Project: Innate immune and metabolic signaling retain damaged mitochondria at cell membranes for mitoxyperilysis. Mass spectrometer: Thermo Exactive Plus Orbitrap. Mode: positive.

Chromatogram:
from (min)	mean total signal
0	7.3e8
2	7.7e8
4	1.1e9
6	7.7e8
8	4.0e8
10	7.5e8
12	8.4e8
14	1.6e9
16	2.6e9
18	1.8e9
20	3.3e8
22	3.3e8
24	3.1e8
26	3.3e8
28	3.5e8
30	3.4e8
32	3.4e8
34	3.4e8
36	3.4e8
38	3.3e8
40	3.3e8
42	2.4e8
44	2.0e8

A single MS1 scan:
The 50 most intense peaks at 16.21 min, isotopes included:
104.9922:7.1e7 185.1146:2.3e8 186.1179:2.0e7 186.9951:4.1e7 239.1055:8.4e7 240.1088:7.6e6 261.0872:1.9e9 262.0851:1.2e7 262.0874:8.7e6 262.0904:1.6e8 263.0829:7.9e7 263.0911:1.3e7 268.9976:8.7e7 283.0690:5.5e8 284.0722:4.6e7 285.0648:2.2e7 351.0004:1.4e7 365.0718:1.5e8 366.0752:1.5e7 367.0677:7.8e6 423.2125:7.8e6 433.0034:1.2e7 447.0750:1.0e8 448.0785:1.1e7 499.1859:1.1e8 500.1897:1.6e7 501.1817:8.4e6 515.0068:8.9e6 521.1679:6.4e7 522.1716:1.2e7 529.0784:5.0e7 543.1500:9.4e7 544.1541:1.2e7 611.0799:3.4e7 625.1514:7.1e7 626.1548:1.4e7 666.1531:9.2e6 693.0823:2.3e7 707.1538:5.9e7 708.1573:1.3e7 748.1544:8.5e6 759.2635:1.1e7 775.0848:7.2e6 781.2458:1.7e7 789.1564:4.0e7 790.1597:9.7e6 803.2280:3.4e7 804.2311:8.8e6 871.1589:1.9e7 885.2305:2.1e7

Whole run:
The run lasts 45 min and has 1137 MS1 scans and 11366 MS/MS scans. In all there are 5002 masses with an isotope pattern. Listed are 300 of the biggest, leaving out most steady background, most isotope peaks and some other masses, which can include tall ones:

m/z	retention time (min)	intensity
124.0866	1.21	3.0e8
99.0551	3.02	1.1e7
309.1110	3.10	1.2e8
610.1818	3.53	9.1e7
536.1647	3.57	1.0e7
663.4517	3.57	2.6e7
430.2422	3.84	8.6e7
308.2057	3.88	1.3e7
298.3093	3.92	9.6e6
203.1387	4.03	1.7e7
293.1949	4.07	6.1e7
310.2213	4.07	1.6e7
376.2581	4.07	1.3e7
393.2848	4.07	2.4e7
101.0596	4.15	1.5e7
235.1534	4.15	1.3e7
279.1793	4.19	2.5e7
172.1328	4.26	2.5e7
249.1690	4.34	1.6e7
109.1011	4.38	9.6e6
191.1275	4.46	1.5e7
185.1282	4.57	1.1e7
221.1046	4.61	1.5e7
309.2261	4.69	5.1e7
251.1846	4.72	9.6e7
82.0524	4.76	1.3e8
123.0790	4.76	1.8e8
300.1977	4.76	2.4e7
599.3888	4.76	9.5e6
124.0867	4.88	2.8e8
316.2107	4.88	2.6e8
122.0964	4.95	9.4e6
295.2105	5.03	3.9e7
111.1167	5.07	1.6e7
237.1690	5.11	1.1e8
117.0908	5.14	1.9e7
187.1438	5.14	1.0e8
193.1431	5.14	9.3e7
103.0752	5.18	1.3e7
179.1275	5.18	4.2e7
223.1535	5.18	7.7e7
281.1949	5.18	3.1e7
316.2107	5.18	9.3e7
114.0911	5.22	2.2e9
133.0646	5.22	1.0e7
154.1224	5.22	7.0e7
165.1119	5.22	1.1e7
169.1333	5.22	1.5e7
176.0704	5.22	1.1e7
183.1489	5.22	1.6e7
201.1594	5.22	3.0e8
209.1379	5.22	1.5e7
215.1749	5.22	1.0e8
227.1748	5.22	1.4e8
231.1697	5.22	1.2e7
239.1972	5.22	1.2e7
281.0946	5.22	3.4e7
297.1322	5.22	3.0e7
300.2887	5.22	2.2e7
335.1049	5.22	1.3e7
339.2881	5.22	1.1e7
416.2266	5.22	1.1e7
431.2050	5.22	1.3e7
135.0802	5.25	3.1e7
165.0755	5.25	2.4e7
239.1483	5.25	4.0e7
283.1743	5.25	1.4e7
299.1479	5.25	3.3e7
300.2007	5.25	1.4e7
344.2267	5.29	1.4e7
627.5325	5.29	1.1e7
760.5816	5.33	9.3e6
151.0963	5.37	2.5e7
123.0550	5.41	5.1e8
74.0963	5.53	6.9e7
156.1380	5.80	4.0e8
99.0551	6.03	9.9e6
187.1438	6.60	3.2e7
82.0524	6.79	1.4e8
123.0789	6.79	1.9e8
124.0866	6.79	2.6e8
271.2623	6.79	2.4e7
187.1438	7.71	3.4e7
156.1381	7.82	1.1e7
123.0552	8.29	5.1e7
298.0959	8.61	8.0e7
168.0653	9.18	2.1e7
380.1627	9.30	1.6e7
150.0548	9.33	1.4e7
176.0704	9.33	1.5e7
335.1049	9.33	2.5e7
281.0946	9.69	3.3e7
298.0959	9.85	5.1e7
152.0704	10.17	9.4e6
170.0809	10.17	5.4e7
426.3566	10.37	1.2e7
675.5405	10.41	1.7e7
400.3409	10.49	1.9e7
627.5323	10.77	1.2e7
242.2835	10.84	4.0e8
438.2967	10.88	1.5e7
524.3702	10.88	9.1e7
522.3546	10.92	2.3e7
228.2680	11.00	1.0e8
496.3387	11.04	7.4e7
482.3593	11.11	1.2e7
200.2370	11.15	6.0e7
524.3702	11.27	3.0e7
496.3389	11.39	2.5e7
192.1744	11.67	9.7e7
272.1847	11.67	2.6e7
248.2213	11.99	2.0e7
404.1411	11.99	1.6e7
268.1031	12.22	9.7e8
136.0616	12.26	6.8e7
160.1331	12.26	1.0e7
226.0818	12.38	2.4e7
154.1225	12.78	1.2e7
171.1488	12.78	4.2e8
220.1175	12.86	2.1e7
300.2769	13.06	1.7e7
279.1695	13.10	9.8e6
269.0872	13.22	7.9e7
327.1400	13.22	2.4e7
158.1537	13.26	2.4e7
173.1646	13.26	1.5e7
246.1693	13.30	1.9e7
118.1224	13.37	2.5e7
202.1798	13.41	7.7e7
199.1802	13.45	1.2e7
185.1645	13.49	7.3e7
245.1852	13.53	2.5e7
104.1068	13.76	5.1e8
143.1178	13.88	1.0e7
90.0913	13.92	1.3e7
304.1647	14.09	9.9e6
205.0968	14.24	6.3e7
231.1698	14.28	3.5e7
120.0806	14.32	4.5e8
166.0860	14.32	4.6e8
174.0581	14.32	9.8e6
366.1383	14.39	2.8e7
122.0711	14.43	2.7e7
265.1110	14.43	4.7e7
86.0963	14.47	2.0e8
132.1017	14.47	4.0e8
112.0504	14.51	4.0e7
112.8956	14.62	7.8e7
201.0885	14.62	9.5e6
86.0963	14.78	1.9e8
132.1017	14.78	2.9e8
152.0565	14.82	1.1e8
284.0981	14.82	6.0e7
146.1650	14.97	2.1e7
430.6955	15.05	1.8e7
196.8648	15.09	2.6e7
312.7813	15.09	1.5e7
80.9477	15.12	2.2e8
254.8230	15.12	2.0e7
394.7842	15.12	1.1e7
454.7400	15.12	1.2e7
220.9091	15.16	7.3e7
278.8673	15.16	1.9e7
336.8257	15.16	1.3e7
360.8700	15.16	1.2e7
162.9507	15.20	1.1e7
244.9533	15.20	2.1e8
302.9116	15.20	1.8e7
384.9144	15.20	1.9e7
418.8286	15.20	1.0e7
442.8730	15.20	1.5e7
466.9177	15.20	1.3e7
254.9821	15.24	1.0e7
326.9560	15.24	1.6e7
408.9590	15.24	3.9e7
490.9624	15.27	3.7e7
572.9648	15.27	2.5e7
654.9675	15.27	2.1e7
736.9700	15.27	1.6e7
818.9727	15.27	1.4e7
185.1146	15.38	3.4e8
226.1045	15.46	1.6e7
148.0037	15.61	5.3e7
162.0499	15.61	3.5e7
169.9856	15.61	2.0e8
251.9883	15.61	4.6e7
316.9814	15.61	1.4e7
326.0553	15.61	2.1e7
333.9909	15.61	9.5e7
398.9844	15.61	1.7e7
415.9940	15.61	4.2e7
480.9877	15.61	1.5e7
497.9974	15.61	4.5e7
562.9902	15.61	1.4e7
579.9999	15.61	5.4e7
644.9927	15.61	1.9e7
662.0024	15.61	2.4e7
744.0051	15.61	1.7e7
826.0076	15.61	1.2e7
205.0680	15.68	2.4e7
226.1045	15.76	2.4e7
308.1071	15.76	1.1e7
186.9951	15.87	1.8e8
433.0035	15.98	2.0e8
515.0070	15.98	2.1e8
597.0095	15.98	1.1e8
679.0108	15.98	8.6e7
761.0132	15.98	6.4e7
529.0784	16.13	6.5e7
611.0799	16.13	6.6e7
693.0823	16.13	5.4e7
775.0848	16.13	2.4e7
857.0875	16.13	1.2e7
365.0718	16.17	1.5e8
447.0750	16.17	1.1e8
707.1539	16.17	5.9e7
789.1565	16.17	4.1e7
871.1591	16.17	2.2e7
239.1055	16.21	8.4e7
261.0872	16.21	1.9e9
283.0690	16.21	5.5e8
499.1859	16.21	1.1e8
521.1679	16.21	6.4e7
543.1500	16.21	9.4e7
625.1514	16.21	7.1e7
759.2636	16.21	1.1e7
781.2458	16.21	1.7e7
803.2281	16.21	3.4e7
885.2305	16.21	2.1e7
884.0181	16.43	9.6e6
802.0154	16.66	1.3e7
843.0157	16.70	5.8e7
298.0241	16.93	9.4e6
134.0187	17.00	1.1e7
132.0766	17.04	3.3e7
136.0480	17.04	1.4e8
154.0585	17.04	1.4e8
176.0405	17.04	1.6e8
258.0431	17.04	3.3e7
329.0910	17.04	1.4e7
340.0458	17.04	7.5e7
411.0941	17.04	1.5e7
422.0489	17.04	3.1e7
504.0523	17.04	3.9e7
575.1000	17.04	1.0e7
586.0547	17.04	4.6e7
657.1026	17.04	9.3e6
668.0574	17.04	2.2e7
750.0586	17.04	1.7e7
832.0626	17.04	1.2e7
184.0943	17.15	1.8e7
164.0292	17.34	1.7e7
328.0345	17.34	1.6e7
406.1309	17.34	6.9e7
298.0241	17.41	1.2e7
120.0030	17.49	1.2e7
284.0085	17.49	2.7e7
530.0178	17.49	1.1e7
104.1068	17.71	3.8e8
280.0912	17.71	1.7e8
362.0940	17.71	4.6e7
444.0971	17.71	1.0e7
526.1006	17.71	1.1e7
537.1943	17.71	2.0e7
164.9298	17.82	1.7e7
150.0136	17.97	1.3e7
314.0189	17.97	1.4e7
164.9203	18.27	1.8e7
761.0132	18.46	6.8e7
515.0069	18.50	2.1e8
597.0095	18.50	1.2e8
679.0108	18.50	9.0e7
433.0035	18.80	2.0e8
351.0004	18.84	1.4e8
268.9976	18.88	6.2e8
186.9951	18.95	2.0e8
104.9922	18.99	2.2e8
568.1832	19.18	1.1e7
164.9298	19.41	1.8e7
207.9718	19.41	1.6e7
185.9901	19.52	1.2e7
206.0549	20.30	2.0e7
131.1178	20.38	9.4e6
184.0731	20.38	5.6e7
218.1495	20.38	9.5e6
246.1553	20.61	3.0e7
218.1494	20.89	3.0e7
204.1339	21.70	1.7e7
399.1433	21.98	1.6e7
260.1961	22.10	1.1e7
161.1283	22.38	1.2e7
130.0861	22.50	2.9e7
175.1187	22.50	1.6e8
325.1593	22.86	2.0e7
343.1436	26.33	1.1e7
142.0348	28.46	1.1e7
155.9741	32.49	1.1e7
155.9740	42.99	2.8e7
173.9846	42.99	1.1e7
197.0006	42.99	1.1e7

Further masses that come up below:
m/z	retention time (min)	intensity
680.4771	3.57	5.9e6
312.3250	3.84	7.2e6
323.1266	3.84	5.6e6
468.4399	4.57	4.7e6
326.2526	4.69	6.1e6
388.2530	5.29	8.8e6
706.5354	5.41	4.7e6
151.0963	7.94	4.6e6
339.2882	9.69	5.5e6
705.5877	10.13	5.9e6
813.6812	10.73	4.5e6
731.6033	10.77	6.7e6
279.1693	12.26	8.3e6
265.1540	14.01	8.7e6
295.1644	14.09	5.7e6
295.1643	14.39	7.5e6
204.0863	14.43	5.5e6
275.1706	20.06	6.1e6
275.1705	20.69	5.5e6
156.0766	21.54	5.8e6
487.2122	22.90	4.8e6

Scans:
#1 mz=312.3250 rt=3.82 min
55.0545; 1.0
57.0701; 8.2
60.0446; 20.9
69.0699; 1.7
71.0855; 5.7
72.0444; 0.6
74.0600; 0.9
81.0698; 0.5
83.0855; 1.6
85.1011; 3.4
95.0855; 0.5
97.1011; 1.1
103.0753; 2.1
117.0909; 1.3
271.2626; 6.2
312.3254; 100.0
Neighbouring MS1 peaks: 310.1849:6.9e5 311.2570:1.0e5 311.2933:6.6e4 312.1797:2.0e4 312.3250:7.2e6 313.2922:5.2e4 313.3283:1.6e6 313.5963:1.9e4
Tentatively N-octadecylacetamide, CCCCCCCCCCCCCCCCCCNC(C)=O or a related isomer (C20H41NO, [M+H]+).

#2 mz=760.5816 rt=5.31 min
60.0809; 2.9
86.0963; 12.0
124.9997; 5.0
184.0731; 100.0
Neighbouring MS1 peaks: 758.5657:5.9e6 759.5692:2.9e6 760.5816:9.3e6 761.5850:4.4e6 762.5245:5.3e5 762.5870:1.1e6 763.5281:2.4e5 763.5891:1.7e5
[M+H]+ of PC 34:1, C42H82NO8P (rule-based lipid annotation).

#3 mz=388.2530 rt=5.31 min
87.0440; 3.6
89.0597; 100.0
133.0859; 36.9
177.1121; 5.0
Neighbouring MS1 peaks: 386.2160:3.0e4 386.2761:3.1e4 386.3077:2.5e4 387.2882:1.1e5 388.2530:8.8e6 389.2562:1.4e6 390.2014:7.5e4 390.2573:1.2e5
Tentatively Octaethylene glycol, OCCOCCOCCOCCOCCOCCOCCOCCO (C16H34O9, [M+NH4]+). Class: Organooxygen compounds.
Structure candidates for C16H34O9 [M+NH4]+, most likely first: Octaethylene glycol, OCCOCCOCCOCCOCCOCCOCCOCCO, p=65%; not listed, p=35%

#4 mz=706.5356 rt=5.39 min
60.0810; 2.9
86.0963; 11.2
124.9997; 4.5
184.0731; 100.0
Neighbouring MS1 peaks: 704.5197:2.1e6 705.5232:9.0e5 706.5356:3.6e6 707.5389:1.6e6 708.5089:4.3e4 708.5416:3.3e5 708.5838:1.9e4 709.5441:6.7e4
PC 30:0, C38H76NO8P, [M+H]+; phosphatidylcholine by its class-specific fragments.

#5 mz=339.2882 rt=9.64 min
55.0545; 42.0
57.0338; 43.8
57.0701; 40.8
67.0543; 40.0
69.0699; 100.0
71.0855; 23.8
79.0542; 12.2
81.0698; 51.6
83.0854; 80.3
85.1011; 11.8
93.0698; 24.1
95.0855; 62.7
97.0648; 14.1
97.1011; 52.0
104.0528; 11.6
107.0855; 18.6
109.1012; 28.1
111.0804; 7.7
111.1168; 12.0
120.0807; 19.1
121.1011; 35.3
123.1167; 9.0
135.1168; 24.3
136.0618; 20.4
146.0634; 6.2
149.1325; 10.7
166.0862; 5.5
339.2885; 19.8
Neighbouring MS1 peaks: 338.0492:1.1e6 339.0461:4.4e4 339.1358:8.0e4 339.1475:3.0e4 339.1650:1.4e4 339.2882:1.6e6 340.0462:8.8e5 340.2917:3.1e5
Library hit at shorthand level: MG 18:1 | C21H40O4 | [M+H-H2O]+. Compound class: monoacylglycerol.

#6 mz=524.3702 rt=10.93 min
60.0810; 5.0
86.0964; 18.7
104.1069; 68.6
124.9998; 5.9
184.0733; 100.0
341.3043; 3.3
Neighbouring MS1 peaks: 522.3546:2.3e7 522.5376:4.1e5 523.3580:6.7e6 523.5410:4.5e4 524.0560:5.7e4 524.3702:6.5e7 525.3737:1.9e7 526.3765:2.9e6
Fragments: 184.0733 C5H15NO4P+, 124.9998 C2H6O4P+, 104.1069 C5H14NO+, 86.0964 C5H12N+, 60.0810 C3H10N+. Lipid: LPC 18:0 (C26H54NO7P, [M+H]+). Branching and the place of the chain on the backbone are not determined.

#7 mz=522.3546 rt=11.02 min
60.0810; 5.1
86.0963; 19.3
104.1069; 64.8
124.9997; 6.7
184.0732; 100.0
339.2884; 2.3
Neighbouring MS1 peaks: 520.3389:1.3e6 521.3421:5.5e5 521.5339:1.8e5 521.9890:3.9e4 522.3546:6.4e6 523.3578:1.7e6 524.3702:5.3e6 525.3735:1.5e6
Fragments are those of a lysophosphatidylcholine. Mass fits LPC 18:1, C26H52NO7P, as [M+H]+. The chain is known only by its carbons and double bonds.

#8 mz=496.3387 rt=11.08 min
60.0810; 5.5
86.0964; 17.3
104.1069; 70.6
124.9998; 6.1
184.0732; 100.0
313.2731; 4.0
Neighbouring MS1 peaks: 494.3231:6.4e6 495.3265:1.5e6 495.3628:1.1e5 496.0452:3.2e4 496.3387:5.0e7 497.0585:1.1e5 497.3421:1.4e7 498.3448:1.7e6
Assigned product ions: 184.0732 C5H15NO4P+, 124.9998 C2H6O4P+, 104.1069 C5H14NO+, 86.0964 C5H12N+. lysophosphatidylcholine; LPC 16:0; C24H50NO7P; [M+H]+. The spectrum gives chain length, not branching or attachment site.

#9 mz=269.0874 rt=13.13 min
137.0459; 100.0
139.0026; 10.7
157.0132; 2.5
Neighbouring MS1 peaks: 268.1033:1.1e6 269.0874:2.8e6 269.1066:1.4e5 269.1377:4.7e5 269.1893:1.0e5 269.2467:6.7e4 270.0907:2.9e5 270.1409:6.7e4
Mass differences fit C5H8O4 to 137.0459. Likely Inosine, O=c1nc[nH]c2c1ncn2C1OC(CO)C(O)C1O (C10H12N4O5, [M+H]+). Class: Purine nucleosides.
Structure candidates for C10H12N4O5 [M+H]+, most likely first: Inosine, O=c1nc[nH]c2c1ncn2C1OC(CO)C(O)C1O, p=74%; Allopurinol riboside, OCC1OC(n2ncc3c(O)ncnc32)C(O)C1O, p=8%; not listed, p=18%

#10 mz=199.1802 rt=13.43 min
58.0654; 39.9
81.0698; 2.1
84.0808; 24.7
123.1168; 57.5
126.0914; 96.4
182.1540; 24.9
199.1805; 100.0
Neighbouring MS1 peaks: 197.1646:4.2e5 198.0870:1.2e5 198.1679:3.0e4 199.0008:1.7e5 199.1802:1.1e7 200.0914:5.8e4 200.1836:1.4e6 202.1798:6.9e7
Mass differences fit NH3 to 182.1540. Fragments: 182.1540 C11H20NO+, 126.0914 C7H12NO+, 123.1168 C9H15+, 84.0808 C5H10N+, 58.0654 C3H8N+. Likely N-(2,2,6,6-tetramethylpiperidin-4-yl)acetamide, CC(=O)NC1CC(C)(C)NC(C)(C)C1 (C11H22N2O, [M+H]+). Class: Piperidines.
Structure candidates for C11H22N2O [M+H]+, most likely first: N-(2,2,6,6-tetramethylpiperidin-4-yl)acetamide, CC(=O)NC1CC(C)(C)NC(C)(C)C1, p=75%; not listed, p=25%

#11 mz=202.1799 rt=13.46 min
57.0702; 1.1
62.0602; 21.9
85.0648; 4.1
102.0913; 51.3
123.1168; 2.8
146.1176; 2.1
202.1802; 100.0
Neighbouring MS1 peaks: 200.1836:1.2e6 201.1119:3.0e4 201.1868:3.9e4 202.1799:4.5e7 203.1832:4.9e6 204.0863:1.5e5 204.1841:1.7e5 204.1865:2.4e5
[M+H]+ of 4-Hydroxy-1-(2-hydroxyethyl)-2,2,6,6-tetramethylpiperidine (C11H23NO2); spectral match. CC1(C)CC(O)CC(C)(C)N1CCO

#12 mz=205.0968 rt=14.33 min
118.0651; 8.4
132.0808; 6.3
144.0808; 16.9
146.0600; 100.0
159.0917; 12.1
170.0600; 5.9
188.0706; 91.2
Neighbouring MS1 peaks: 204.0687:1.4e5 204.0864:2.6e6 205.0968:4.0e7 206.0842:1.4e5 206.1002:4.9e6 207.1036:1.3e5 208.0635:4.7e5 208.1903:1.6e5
[M+H]+, C11H12N2O2, NC(Cc1c[nH]c2ccccc12)C(=O)O, Tryptophan [level 2] Ambiguous: O=C(O)CNCc1c[nH]c2ccccc12 fits too. (Organoheterocyclic compounds > Indoles and derivatives)

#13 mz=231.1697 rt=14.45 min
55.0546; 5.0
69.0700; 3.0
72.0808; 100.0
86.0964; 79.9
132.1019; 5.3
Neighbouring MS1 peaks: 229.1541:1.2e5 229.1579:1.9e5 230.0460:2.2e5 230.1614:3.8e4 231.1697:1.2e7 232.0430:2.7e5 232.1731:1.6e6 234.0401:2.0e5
[M+H]+, C11H22N2O3, CCC(C)C(NC(=O)C(N)C(C)C)C(=O)O, ValylIsoleucine [level 2] Stereochemistry is not determined. Class: Carboxylic acids and derivatives.

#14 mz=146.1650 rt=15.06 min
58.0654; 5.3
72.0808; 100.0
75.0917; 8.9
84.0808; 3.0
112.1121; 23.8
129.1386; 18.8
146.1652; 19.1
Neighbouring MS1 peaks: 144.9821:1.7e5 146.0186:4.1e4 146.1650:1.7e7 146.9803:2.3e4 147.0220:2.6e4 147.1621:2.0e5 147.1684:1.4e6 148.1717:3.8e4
Level 2: spermidine | C7H19N3 | [M+H]+ | NCCCCNCCCN A positional isomer or stereoisomer could give the same spectrum. Belongs to Organic nitrogen compounds > Organonitrogen compounds.

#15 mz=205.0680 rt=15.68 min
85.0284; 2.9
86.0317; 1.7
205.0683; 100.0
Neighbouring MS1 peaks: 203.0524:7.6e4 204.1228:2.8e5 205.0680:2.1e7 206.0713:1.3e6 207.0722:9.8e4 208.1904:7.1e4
[M+Na]+ of C6H14O6; probably Mannitol, OCC(O)C(O)C(O)C(O)CO or a near isomer. A better scan would help confirm this.

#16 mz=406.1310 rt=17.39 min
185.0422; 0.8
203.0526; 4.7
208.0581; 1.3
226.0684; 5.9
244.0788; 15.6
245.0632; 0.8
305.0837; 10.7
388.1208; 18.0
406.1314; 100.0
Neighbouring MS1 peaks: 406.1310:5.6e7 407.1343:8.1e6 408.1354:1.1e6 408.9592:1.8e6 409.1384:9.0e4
[M+Na]+, C14H25NO11, CC(=O)NC1C(O)OC(CO)C(OC2OC(CO)C(O)C(O)C2O)C1O, Gal.beta.1-4GlcNAc [level 2] Isomers are not excluded. Belongs to Organooxygen compounds.

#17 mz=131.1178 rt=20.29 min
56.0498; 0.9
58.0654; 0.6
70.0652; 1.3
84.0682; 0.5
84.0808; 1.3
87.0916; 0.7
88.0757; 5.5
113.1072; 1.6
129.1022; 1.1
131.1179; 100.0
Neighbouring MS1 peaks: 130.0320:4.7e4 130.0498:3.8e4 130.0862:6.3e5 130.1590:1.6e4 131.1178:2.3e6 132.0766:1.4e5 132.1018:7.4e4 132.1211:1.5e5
Fragment formulas: 113.1072 C6H13N2+, 88.0757 C4H10NO+, 84.0808 C5H10N+, 70.0652 C4H8N+. C6H14N2O, seen as [M+H]+. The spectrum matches 1-Piperazineethanol, OCCN1CCNCC1 (MSI level 2).

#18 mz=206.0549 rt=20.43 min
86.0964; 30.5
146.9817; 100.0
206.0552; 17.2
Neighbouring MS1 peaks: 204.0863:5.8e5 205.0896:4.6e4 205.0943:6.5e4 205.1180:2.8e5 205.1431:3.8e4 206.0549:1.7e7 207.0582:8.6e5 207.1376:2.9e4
Mass differences fit C3H9N to 146.9817. Peaks explained: 146.9817 C2H5NaO4P+, 86.0964 C5H12N+. Likely Phosphocholine, C[N+](C)(C)CCOP(=O)([O-])O (C5H14NO4P, [M+Na]+). Class: Organic phosphoric acids and derivatives.
Structure candidates for C5H14NO4P [M+Na]+, most likely first: Phosphocholine, C[N+](C)(C)CCOP(=O)([O-])O, p=90%; not listed, p=10%

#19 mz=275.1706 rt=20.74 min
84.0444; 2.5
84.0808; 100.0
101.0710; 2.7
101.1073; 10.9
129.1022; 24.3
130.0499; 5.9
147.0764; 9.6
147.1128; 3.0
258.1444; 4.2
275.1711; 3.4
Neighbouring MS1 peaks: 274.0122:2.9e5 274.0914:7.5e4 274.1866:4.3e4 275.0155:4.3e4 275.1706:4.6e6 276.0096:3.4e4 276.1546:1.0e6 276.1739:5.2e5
Tentatively Lys-Gln, NCCCCC(N)C(=O)NC(CCC(N)=O)C(=O)O or a related isomer (C11H22N4O4, [M+H]+). Class: Carboxylic acids and derivatives.

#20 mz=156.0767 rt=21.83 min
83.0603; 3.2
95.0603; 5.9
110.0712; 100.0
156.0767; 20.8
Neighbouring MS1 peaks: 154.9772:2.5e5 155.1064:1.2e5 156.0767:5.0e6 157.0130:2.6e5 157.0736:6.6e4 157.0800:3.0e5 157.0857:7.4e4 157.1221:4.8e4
Level 2: histidine | C6H9N3O2 | [M+H]+ | NC(Cc1cnc[nH]1)C(=O)O. Compound class: Organic acids and derivatives > Carboxylic acids and derivatives.

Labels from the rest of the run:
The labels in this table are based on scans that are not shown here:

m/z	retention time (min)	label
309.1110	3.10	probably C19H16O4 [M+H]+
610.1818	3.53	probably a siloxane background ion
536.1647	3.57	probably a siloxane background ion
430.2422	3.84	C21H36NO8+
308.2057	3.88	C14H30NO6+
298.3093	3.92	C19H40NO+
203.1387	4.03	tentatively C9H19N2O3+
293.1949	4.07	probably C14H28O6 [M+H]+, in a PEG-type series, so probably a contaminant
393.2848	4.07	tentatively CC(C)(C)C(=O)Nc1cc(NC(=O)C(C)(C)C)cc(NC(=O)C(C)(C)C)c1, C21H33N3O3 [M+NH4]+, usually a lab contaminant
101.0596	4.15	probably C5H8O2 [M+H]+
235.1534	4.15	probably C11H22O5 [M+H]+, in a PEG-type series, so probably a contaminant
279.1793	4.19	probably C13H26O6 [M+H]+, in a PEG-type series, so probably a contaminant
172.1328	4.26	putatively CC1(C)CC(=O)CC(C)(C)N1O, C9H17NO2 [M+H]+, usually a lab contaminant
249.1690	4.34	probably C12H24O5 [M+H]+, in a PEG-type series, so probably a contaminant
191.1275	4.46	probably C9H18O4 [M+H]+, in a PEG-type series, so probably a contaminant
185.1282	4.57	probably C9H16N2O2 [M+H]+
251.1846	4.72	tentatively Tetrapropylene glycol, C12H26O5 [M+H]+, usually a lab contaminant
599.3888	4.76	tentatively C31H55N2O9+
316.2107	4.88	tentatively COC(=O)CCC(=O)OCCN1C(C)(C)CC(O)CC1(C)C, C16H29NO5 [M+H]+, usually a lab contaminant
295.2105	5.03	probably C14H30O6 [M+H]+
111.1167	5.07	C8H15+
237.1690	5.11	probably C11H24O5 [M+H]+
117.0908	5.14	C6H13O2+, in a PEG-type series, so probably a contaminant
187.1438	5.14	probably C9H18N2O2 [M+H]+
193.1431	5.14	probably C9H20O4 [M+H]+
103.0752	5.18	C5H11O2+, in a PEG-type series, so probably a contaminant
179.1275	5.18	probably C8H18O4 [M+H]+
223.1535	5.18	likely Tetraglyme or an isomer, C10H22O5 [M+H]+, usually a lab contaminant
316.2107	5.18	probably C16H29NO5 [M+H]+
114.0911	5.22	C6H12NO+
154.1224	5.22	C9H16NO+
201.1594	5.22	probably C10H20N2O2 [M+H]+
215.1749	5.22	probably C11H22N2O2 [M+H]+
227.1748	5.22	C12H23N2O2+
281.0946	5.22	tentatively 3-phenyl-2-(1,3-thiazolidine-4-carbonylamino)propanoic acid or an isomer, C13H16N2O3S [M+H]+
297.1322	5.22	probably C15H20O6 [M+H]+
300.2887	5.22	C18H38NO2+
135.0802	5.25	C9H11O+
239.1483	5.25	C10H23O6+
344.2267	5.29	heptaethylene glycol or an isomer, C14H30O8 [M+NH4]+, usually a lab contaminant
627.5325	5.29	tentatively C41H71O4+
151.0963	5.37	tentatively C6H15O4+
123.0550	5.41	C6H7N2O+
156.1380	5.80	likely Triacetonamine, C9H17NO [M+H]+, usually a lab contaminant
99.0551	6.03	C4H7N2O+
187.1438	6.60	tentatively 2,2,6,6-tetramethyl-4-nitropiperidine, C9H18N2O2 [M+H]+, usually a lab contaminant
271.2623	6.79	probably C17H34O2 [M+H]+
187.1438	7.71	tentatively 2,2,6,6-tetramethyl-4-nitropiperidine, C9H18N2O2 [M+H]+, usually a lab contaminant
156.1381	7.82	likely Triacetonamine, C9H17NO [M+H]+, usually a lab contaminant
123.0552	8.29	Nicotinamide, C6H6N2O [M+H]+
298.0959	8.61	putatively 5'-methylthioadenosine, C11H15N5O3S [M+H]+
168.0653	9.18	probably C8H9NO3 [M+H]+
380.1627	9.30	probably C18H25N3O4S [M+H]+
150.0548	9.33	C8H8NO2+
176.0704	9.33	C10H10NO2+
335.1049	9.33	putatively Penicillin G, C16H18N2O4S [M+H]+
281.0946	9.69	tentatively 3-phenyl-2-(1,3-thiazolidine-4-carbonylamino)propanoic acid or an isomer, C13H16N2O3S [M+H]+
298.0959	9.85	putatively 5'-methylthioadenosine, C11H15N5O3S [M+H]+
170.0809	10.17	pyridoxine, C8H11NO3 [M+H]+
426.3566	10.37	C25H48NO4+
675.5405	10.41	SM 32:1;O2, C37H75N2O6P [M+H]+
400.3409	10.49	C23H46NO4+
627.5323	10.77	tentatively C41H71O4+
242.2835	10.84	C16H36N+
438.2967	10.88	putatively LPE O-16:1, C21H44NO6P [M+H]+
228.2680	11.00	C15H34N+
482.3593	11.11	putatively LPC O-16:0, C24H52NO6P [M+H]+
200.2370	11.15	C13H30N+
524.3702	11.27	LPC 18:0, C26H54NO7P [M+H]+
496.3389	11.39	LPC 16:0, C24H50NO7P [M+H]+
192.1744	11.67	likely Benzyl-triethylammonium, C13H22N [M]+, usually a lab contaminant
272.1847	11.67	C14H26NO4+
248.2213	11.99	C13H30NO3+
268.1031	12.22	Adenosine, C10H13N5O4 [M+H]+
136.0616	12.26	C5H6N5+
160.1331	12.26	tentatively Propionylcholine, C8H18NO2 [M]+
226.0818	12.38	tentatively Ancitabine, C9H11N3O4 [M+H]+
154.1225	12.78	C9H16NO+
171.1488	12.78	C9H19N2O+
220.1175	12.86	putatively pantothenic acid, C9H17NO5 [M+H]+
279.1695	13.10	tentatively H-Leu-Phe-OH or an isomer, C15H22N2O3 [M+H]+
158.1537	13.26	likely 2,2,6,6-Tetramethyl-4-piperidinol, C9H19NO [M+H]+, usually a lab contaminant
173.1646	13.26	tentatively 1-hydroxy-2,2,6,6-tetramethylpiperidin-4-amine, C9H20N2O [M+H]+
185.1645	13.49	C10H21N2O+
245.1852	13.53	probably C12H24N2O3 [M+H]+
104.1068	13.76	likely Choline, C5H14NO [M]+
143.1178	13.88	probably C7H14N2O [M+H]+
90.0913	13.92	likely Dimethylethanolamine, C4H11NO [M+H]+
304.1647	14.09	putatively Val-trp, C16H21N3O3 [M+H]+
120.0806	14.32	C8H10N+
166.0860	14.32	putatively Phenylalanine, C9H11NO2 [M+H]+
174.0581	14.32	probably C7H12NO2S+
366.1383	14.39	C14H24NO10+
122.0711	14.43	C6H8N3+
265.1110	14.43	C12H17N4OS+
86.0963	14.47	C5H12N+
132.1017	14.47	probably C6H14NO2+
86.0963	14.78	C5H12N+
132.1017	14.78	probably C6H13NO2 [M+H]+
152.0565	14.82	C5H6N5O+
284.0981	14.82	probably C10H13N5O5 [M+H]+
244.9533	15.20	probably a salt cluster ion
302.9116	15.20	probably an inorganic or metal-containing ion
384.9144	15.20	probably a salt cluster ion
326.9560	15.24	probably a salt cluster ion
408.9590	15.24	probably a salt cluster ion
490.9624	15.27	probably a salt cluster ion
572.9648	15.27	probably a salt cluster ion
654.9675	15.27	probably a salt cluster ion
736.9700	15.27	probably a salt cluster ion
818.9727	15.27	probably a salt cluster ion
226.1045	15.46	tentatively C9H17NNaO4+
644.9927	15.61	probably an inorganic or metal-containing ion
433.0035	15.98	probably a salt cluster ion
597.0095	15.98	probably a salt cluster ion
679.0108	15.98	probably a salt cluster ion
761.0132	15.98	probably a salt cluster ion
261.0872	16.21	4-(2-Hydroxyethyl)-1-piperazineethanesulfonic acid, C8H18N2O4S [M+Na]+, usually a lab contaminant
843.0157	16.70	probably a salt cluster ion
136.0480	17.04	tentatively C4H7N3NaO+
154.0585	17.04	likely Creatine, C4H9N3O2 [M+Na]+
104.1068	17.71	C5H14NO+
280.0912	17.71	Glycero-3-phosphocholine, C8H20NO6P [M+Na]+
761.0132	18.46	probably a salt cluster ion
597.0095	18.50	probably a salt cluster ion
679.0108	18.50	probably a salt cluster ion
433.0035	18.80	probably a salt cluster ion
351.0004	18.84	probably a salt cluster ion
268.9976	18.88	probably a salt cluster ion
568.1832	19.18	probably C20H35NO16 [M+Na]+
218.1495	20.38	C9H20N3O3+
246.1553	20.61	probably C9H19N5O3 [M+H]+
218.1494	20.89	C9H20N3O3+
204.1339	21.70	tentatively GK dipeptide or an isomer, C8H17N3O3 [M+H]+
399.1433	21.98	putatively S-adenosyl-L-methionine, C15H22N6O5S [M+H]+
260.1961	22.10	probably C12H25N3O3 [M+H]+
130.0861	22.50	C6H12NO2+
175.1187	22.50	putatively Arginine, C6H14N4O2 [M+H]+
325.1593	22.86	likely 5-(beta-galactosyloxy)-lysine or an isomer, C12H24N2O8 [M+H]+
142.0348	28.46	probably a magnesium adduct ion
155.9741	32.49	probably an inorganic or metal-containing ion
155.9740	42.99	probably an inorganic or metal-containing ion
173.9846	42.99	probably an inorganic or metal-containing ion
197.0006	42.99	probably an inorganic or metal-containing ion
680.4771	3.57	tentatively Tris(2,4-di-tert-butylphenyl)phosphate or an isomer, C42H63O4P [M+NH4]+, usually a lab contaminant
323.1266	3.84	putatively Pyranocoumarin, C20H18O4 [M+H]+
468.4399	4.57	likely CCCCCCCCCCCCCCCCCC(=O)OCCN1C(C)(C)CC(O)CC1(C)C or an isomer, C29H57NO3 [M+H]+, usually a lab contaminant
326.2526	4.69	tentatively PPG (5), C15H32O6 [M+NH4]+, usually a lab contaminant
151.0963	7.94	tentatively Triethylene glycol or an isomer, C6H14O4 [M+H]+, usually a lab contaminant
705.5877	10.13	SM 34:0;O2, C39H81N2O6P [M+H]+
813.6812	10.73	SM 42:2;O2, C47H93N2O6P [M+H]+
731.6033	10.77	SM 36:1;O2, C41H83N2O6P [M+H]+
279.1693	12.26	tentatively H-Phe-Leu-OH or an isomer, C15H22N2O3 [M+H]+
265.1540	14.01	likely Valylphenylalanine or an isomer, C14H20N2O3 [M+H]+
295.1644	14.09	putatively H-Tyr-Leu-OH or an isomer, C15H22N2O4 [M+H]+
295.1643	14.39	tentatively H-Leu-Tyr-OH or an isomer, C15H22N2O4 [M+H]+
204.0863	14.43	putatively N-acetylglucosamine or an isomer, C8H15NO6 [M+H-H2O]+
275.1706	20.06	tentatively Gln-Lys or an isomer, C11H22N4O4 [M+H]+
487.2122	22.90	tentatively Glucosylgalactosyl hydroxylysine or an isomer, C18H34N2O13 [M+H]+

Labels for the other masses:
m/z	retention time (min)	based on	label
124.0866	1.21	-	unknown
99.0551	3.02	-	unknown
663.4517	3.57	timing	probably [M+H]+ of the molecule that gives 680.4771 (tentatively Tris(2,4-di-tert-butylphenyl)phosphate or an isomer), usually a lab contaminant
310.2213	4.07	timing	probably [M+NH4]+ of the molecule that gives 293.1949 (C14H28O6), in a PEG-type series, so probably a contaminant
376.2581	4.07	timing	probably [M+H]+ of the molecule that gives 393.2848 (C21H33N3O3), usually a lab contaminant
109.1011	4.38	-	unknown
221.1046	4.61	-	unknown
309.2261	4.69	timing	probably [M+H]+ of the molecule that gives 326.2526 (tentatively PPG (5)), usually a lab contaminant
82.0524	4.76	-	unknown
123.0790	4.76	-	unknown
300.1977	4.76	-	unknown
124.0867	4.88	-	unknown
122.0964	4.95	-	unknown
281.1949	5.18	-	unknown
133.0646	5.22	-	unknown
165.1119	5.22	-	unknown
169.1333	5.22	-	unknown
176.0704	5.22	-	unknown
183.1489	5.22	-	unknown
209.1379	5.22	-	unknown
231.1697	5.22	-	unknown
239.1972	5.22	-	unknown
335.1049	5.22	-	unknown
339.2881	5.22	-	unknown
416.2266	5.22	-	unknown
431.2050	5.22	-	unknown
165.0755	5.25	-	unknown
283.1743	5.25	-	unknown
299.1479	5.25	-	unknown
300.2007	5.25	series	likely an ethoxylated polymer, one of a series 44.026 Da apart in neutral mass
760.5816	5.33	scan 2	PC 34:1, C42H82NO8P [M+H]+
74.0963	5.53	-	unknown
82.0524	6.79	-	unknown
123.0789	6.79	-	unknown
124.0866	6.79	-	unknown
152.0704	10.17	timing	probably [M+H-H2O]+ of the molecule that gives 170.0809 (pyridoxine)
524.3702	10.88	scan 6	LPC 18:0, C26H54NO7P [M+H]+
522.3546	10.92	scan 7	LPC 18:1, C26H52NO7P [M+H]+
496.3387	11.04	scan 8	LPC 16:0, C24H50NO7P [M+H]+
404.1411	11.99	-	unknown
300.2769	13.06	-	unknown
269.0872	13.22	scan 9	likely Inosine, C10H12N4O5 [M+H]+
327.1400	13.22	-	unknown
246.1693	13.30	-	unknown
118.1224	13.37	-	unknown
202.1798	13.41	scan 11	putatively 4-Hydroxy-1-(2-hydroxyethyl)-2,2,6,6-tetramethylpiperidine, C11H23NO2 [M+H]+, usually a lab contaminant
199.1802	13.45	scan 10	likely N-(2,2,6,6-tetramethylpiperidin-4-yl)acetamide, C11H22N2O [M+H]+, usually a lab contaminant
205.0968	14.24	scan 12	putatively Tryptophan or an isomer, C11H12N2O2 [M+H]+
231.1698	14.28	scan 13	putatively ValylIsoleucine or an isomer, C11H22N2O3 [M+H]+
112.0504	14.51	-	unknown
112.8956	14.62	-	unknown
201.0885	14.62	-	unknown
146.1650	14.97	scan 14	putatively spermidine, C7H19N3 [M+H]+
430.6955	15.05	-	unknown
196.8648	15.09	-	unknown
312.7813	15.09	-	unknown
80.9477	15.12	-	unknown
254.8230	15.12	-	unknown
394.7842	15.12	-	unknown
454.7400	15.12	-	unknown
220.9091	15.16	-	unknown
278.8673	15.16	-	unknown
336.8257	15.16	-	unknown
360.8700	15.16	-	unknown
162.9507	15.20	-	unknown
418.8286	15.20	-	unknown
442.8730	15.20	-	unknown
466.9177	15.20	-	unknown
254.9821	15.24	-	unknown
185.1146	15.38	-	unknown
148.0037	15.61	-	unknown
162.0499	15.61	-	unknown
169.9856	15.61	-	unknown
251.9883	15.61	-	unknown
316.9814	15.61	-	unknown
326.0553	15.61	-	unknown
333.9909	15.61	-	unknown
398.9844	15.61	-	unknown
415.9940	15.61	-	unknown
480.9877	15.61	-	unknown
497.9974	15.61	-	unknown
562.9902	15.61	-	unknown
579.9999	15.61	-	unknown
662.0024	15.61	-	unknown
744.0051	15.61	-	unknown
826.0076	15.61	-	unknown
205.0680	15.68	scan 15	likely Mannitol or an isomer, C6H14O6 [M+Na]+
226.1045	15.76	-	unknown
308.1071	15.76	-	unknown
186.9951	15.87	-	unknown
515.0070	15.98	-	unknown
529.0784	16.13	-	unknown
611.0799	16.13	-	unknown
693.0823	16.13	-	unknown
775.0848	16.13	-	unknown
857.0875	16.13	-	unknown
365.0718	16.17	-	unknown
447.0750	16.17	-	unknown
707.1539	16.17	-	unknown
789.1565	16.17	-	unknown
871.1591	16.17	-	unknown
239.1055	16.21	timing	probably [M+H]+ of the molecule that gives 261.0872 (C8H18N2O4S), usually a lab contaminant
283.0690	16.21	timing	probably [M+2Na-H]+ of the molecule that gives 261.0872 (C8H18N2O4S), usually a lab contaminant
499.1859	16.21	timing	probably [2M+Na]+ of the molecule that gives 261.0872 (C8H18N2O4S), usually a lab contaminant
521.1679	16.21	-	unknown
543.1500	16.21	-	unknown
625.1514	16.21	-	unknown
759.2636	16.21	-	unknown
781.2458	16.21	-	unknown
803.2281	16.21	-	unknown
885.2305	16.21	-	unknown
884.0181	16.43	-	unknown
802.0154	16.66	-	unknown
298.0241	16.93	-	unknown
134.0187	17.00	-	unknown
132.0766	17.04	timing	probably [M+H]+ of the molecule that gives 154.0585 (likely Creatine)
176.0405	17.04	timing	probably [M+2Na-H]+ of the molecule that gives 154.0585 (likely Creatine)
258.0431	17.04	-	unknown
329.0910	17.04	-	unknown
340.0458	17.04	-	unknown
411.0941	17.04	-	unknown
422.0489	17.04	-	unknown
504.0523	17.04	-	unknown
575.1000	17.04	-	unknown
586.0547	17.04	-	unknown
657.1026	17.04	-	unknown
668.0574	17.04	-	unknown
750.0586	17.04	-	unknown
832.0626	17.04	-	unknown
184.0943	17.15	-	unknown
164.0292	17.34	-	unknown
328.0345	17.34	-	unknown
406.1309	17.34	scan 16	putatively Gal.beta.1-4GlcNAc or an isomer, C14H25NO11 [M+Na]+
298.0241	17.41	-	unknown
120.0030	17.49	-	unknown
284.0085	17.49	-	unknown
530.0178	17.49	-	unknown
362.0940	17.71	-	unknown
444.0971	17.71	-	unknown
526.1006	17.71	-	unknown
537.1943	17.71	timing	probably [2M+Na]+ of the molecule that gives 280.0912 (Glycero-3-phosphocholine)
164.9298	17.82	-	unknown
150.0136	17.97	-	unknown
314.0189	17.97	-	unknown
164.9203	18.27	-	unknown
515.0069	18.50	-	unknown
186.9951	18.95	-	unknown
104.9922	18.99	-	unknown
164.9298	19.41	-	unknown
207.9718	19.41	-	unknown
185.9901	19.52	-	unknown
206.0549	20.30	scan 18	likely Phosphocholine, C5H14NO4P [M+Na]+
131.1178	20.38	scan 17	putatively 1-Piperazineethanol, C6H14N2O [M+H]+, usually a lab contaminant
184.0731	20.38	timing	probably [M+H]+ of the molecule that gives 206.0549 (likely Phosphocholine)
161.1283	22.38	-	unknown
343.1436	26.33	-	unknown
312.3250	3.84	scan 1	tentatively N-octadecylacetamide or an isomer, C20H41NO [M+H]+
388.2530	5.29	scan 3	tentatively Octaethylene glycol, C16H34O9 [M+NH4]+, usually a lab contaminant
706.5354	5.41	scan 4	PC 30:0, C38H76NO8P [M+H]+
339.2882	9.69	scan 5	putatively MG 18:1, C21H40O4 [M+H-H2O]+
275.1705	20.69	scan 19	tentatively Lys-Gln or an isomer, C11H22N4O4 [M+H]+
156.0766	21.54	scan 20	putatively histidine, C6H9N3O2 [M+H]+

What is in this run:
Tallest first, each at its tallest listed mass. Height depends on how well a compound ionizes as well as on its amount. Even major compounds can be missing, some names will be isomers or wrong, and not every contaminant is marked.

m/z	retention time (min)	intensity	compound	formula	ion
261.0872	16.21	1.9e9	4-(2-Hydroxyethyl)-1-piperazineethanesulfonic acid, usually a lab contaminant	C8H18N2O4S	[M+Na]+
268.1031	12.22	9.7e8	Adenosine	C10H13N5O4	[M+H]+
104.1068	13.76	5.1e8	likely Choline	C5H14NO	[M]+
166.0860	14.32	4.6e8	putatively Phenylalanine	C9H11NO2	[M+H]+
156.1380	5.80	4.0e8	likely Triacetonamine, usually a lab contaminant	C9H17NO	[M+H]+
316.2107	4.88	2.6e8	tentatively COC(=O)CCC(=O)OCCN1C(C)(C)CC(O)CC1(C)C, usually a lab contaminant	C16H29NO5	[M+H]+
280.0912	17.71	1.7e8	Glycero-3-phosphocholine	C8H20NO6P	[M+Na]+
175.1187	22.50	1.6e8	putatively Arginine	C6H14N4O2	[M+H]+
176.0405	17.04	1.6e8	likely Creatine	C4H9N3O2	probably [M+2Na-H]+
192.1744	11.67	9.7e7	likely Benzyl-triethylammonium, usually a lab contaminant	C13H22N	[M]+
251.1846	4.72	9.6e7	tentatively Tetrapropylene glycol, usually a lab contaminant	C12H26O5	[M+H]+
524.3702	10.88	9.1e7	LPC 18:0	C26H54NO7P	[M+H]+
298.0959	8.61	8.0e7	putatively 5'-methylthioadenosine	C11H15N5O3S	[M+H]+
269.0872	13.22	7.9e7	likely Inosine	C10H12N4O5	[M+H]+
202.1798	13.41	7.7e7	putatively 4-Hydroxy-1-(2-hydroxyethyl)-2,2,6,6-tetramethylpiperidine, usually a lab contaminant	C11H23NO2	[M+H]+
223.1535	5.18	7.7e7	likely Tetraglyme or an isomer, usually a lab contaminant	C10H22O5	[M+H]+
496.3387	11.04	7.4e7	LPC 16:0	C24H50NO7P	[M+H]+
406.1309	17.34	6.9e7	putatively Gal.beta.1-4GlcNAc or an isomer	C14H25NO11	[M+Na]+
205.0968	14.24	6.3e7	putatively Tryptophan or an isomer	C11H12N2O2	[M+H]+
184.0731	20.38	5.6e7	likely Phosphocholine	C5H14NO4P	probably [M+H]+
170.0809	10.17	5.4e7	pyridoxine	C8H11NO3	[M+H]+
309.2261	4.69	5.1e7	tentatively PPG (5), usually a lab contaminant	C15H32O6	probably [M+H]+
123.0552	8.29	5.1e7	Nicotinamide	C6H6N2O	[M+H]+
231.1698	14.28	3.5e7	putatively ValylIsoleucine or an isomer	C11H22N2O3	[M+H]+
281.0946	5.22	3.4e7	tentatively 3-phenyl-2-(1,3-thiazolidine-4-carbonylamino)propanoic acid or an isomer	C13H16N2O3S	[M+H]+
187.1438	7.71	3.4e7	tentatively 2,2,6,6-tetramethyl-4-nitropiperidine, usually a lab contaminant	C9H18N2O2	[M+H]+
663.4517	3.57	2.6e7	tentatively Tris(2,4-di-tert-butylphenyl)phosphate or an isomer, usually a lab contaminant	C42H63O4P	probably [M+H]+
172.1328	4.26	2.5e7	putatively CC1(C)CC(=O)CC(C)(C)N1O, usually a lab contaminant	C9H17NO2	[M+H]+
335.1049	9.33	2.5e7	putatively Penicillin G	C16H18N2O4S	[M+H]+
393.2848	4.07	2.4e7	tentatively CC(C)(C)C(=O)Nc1cc(NC(=O)C(C)(C)C)cc(NC(=O)C(C)(C)C)c1, usually a lab contaminant	C21H33N3O3	[M+NH4]+
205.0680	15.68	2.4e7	likely Mannitol or an isomer	C6H14O6	[M+Na]+
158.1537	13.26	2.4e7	likely 2,2,6,6-Tetramethyl-4-piperidinol, usually a lab contaminant	C9H19NO	[M+H]+
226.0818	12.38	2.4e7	tentatively Ancitabine	C9H11N3O4	[M+H]+
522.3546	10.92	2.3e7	LPC 18:1	C26H52NO7P	[M+H]+
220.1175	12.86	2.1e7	putatively pantothenic acid	C9H17NO5	[M+H]+
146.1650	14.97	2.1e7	putatively spermidine	C7H19N3	[M+H]+
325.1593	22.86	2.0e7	likely 5-(beta-galactosyloxy)-lysine or an isomer	C12H24N2O8	[M+H]+
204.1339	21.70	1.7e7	tentatively GK dipeptide or an isomer	C8H17N3O3	[M+H]+
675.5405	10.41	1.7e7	SM 32:1;O2	C37H75N2O6P	[M+H]+
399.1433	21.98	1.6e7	putatively S-adenosyl-L-methionine	C15H22N6O5S	[M+H]+
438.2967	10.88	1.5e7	putatively LPE O-16:1	C21H44NO6P	[M+H]+
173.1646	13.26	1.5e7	tentatively 1-hydroxy-2,2,6,6-tetramethylpiperidin-4-amine	C9H20N2O	[M+H]+
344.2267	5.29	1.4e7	heptaethylene glycol or an isomer, usually a lab contaminant	C14H30O8	[M+NH4]+
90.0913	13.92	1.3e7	likely Dimethylethanolamine	C4H11NO	[M+H]+
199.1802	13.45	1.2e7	likely N-(2,2,6,6-tetramethylpiperidin-4-yl)acetamide, usually a lab contaminant	C11H22N2O	[M+H]+
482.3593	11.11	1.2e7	putatively LPC O-16:0	C24H52NO6P	[M+H]+
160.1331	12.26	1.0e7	tentatively Propionylcholine	C8H18NO2	[M]+
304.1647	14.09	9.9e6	putatively Val-trp	C16H21N3O3	[M+H]+
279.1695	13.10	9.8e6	tentatively H-Leu-Phe-OH or an isomer	C15H22N2O3	[M+H]+
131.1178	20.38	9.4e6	putatively 1-Piperazineethanol, usually a lab contaminant	C6H14N2O	[M+H]+
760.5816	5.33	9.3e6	PC 34:1	C42H82NO8P	[M+H]+
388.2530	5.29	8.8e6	tentatively Octaethylene glycol, usually a lab contaminant	C16H34O9	[M+NH4]+
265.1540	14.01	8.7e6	likely Valylphenylalanine or an isomer	C14H20N2O3	[M+H]+
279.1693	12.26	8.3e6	tentatively H-Phe-Leu-OH or an isomer	C15H22N2O3	[M+H]+
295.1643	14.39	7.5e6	tentatively H-Leu-Tyr-OH or an isomer	C15H22N2O4	[M+H]+
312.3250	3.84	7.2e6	tentatively N-octadecylacetamide or an isomer	C20H41NO	[M+H]+
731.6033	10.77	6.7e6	SM 36:1;O2	C41H83N2O6P	[M+H]+
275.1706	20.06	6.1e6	tentatively Gln-Lys or an isomer	C11H22N4O4	[M+H]+
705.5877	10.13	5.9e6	SM 34:0;O2	C39H81N2O6P	[M+H]+
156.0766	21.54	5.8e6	putatively histidine	C6H9N3O2	[M+H]+
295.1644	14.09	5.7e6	putatively H-Tyr-Leu-OH or an isomer	C15H22N2O4	[M+H]+
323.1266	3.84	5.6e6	putatively Pyranocoumarin	C20H18O4	[M+H]+
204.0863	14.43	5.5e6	putatively N-acetylglucosamine or an isomer	C8H15NO6	[M+H-H2O]+
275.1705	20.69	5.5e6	tentatively Lys-Gln or an isomer	C11H22N4O4	[M+H]+
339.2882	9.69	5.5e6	putatively MG 18:1	C21H40O4	[M+H-H2O]+
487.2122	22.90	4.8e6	tentatively Glucosylgalactosyl hydroxylysine or an isomer	C18H34N2O13	[M+H]+
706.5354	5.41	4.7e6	PC 30:0	C38H76NO8P	[M+H]+
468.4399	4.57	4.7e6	likely CCCCCCCCCCCCCCCCCC(=O)OCCN1C(C)(C)CC(O)CC1(C)C or an isomer, usually a lab contaminant	C29H57NO3	[M+H]+
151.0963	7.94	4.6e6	tentatively Triethylene glycol or an isomer, usually a lab contaminant	C6H14O4	[M+H]+
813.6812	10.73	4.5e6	SM 42:2;O2	C47H93N2O6P	[M+H]+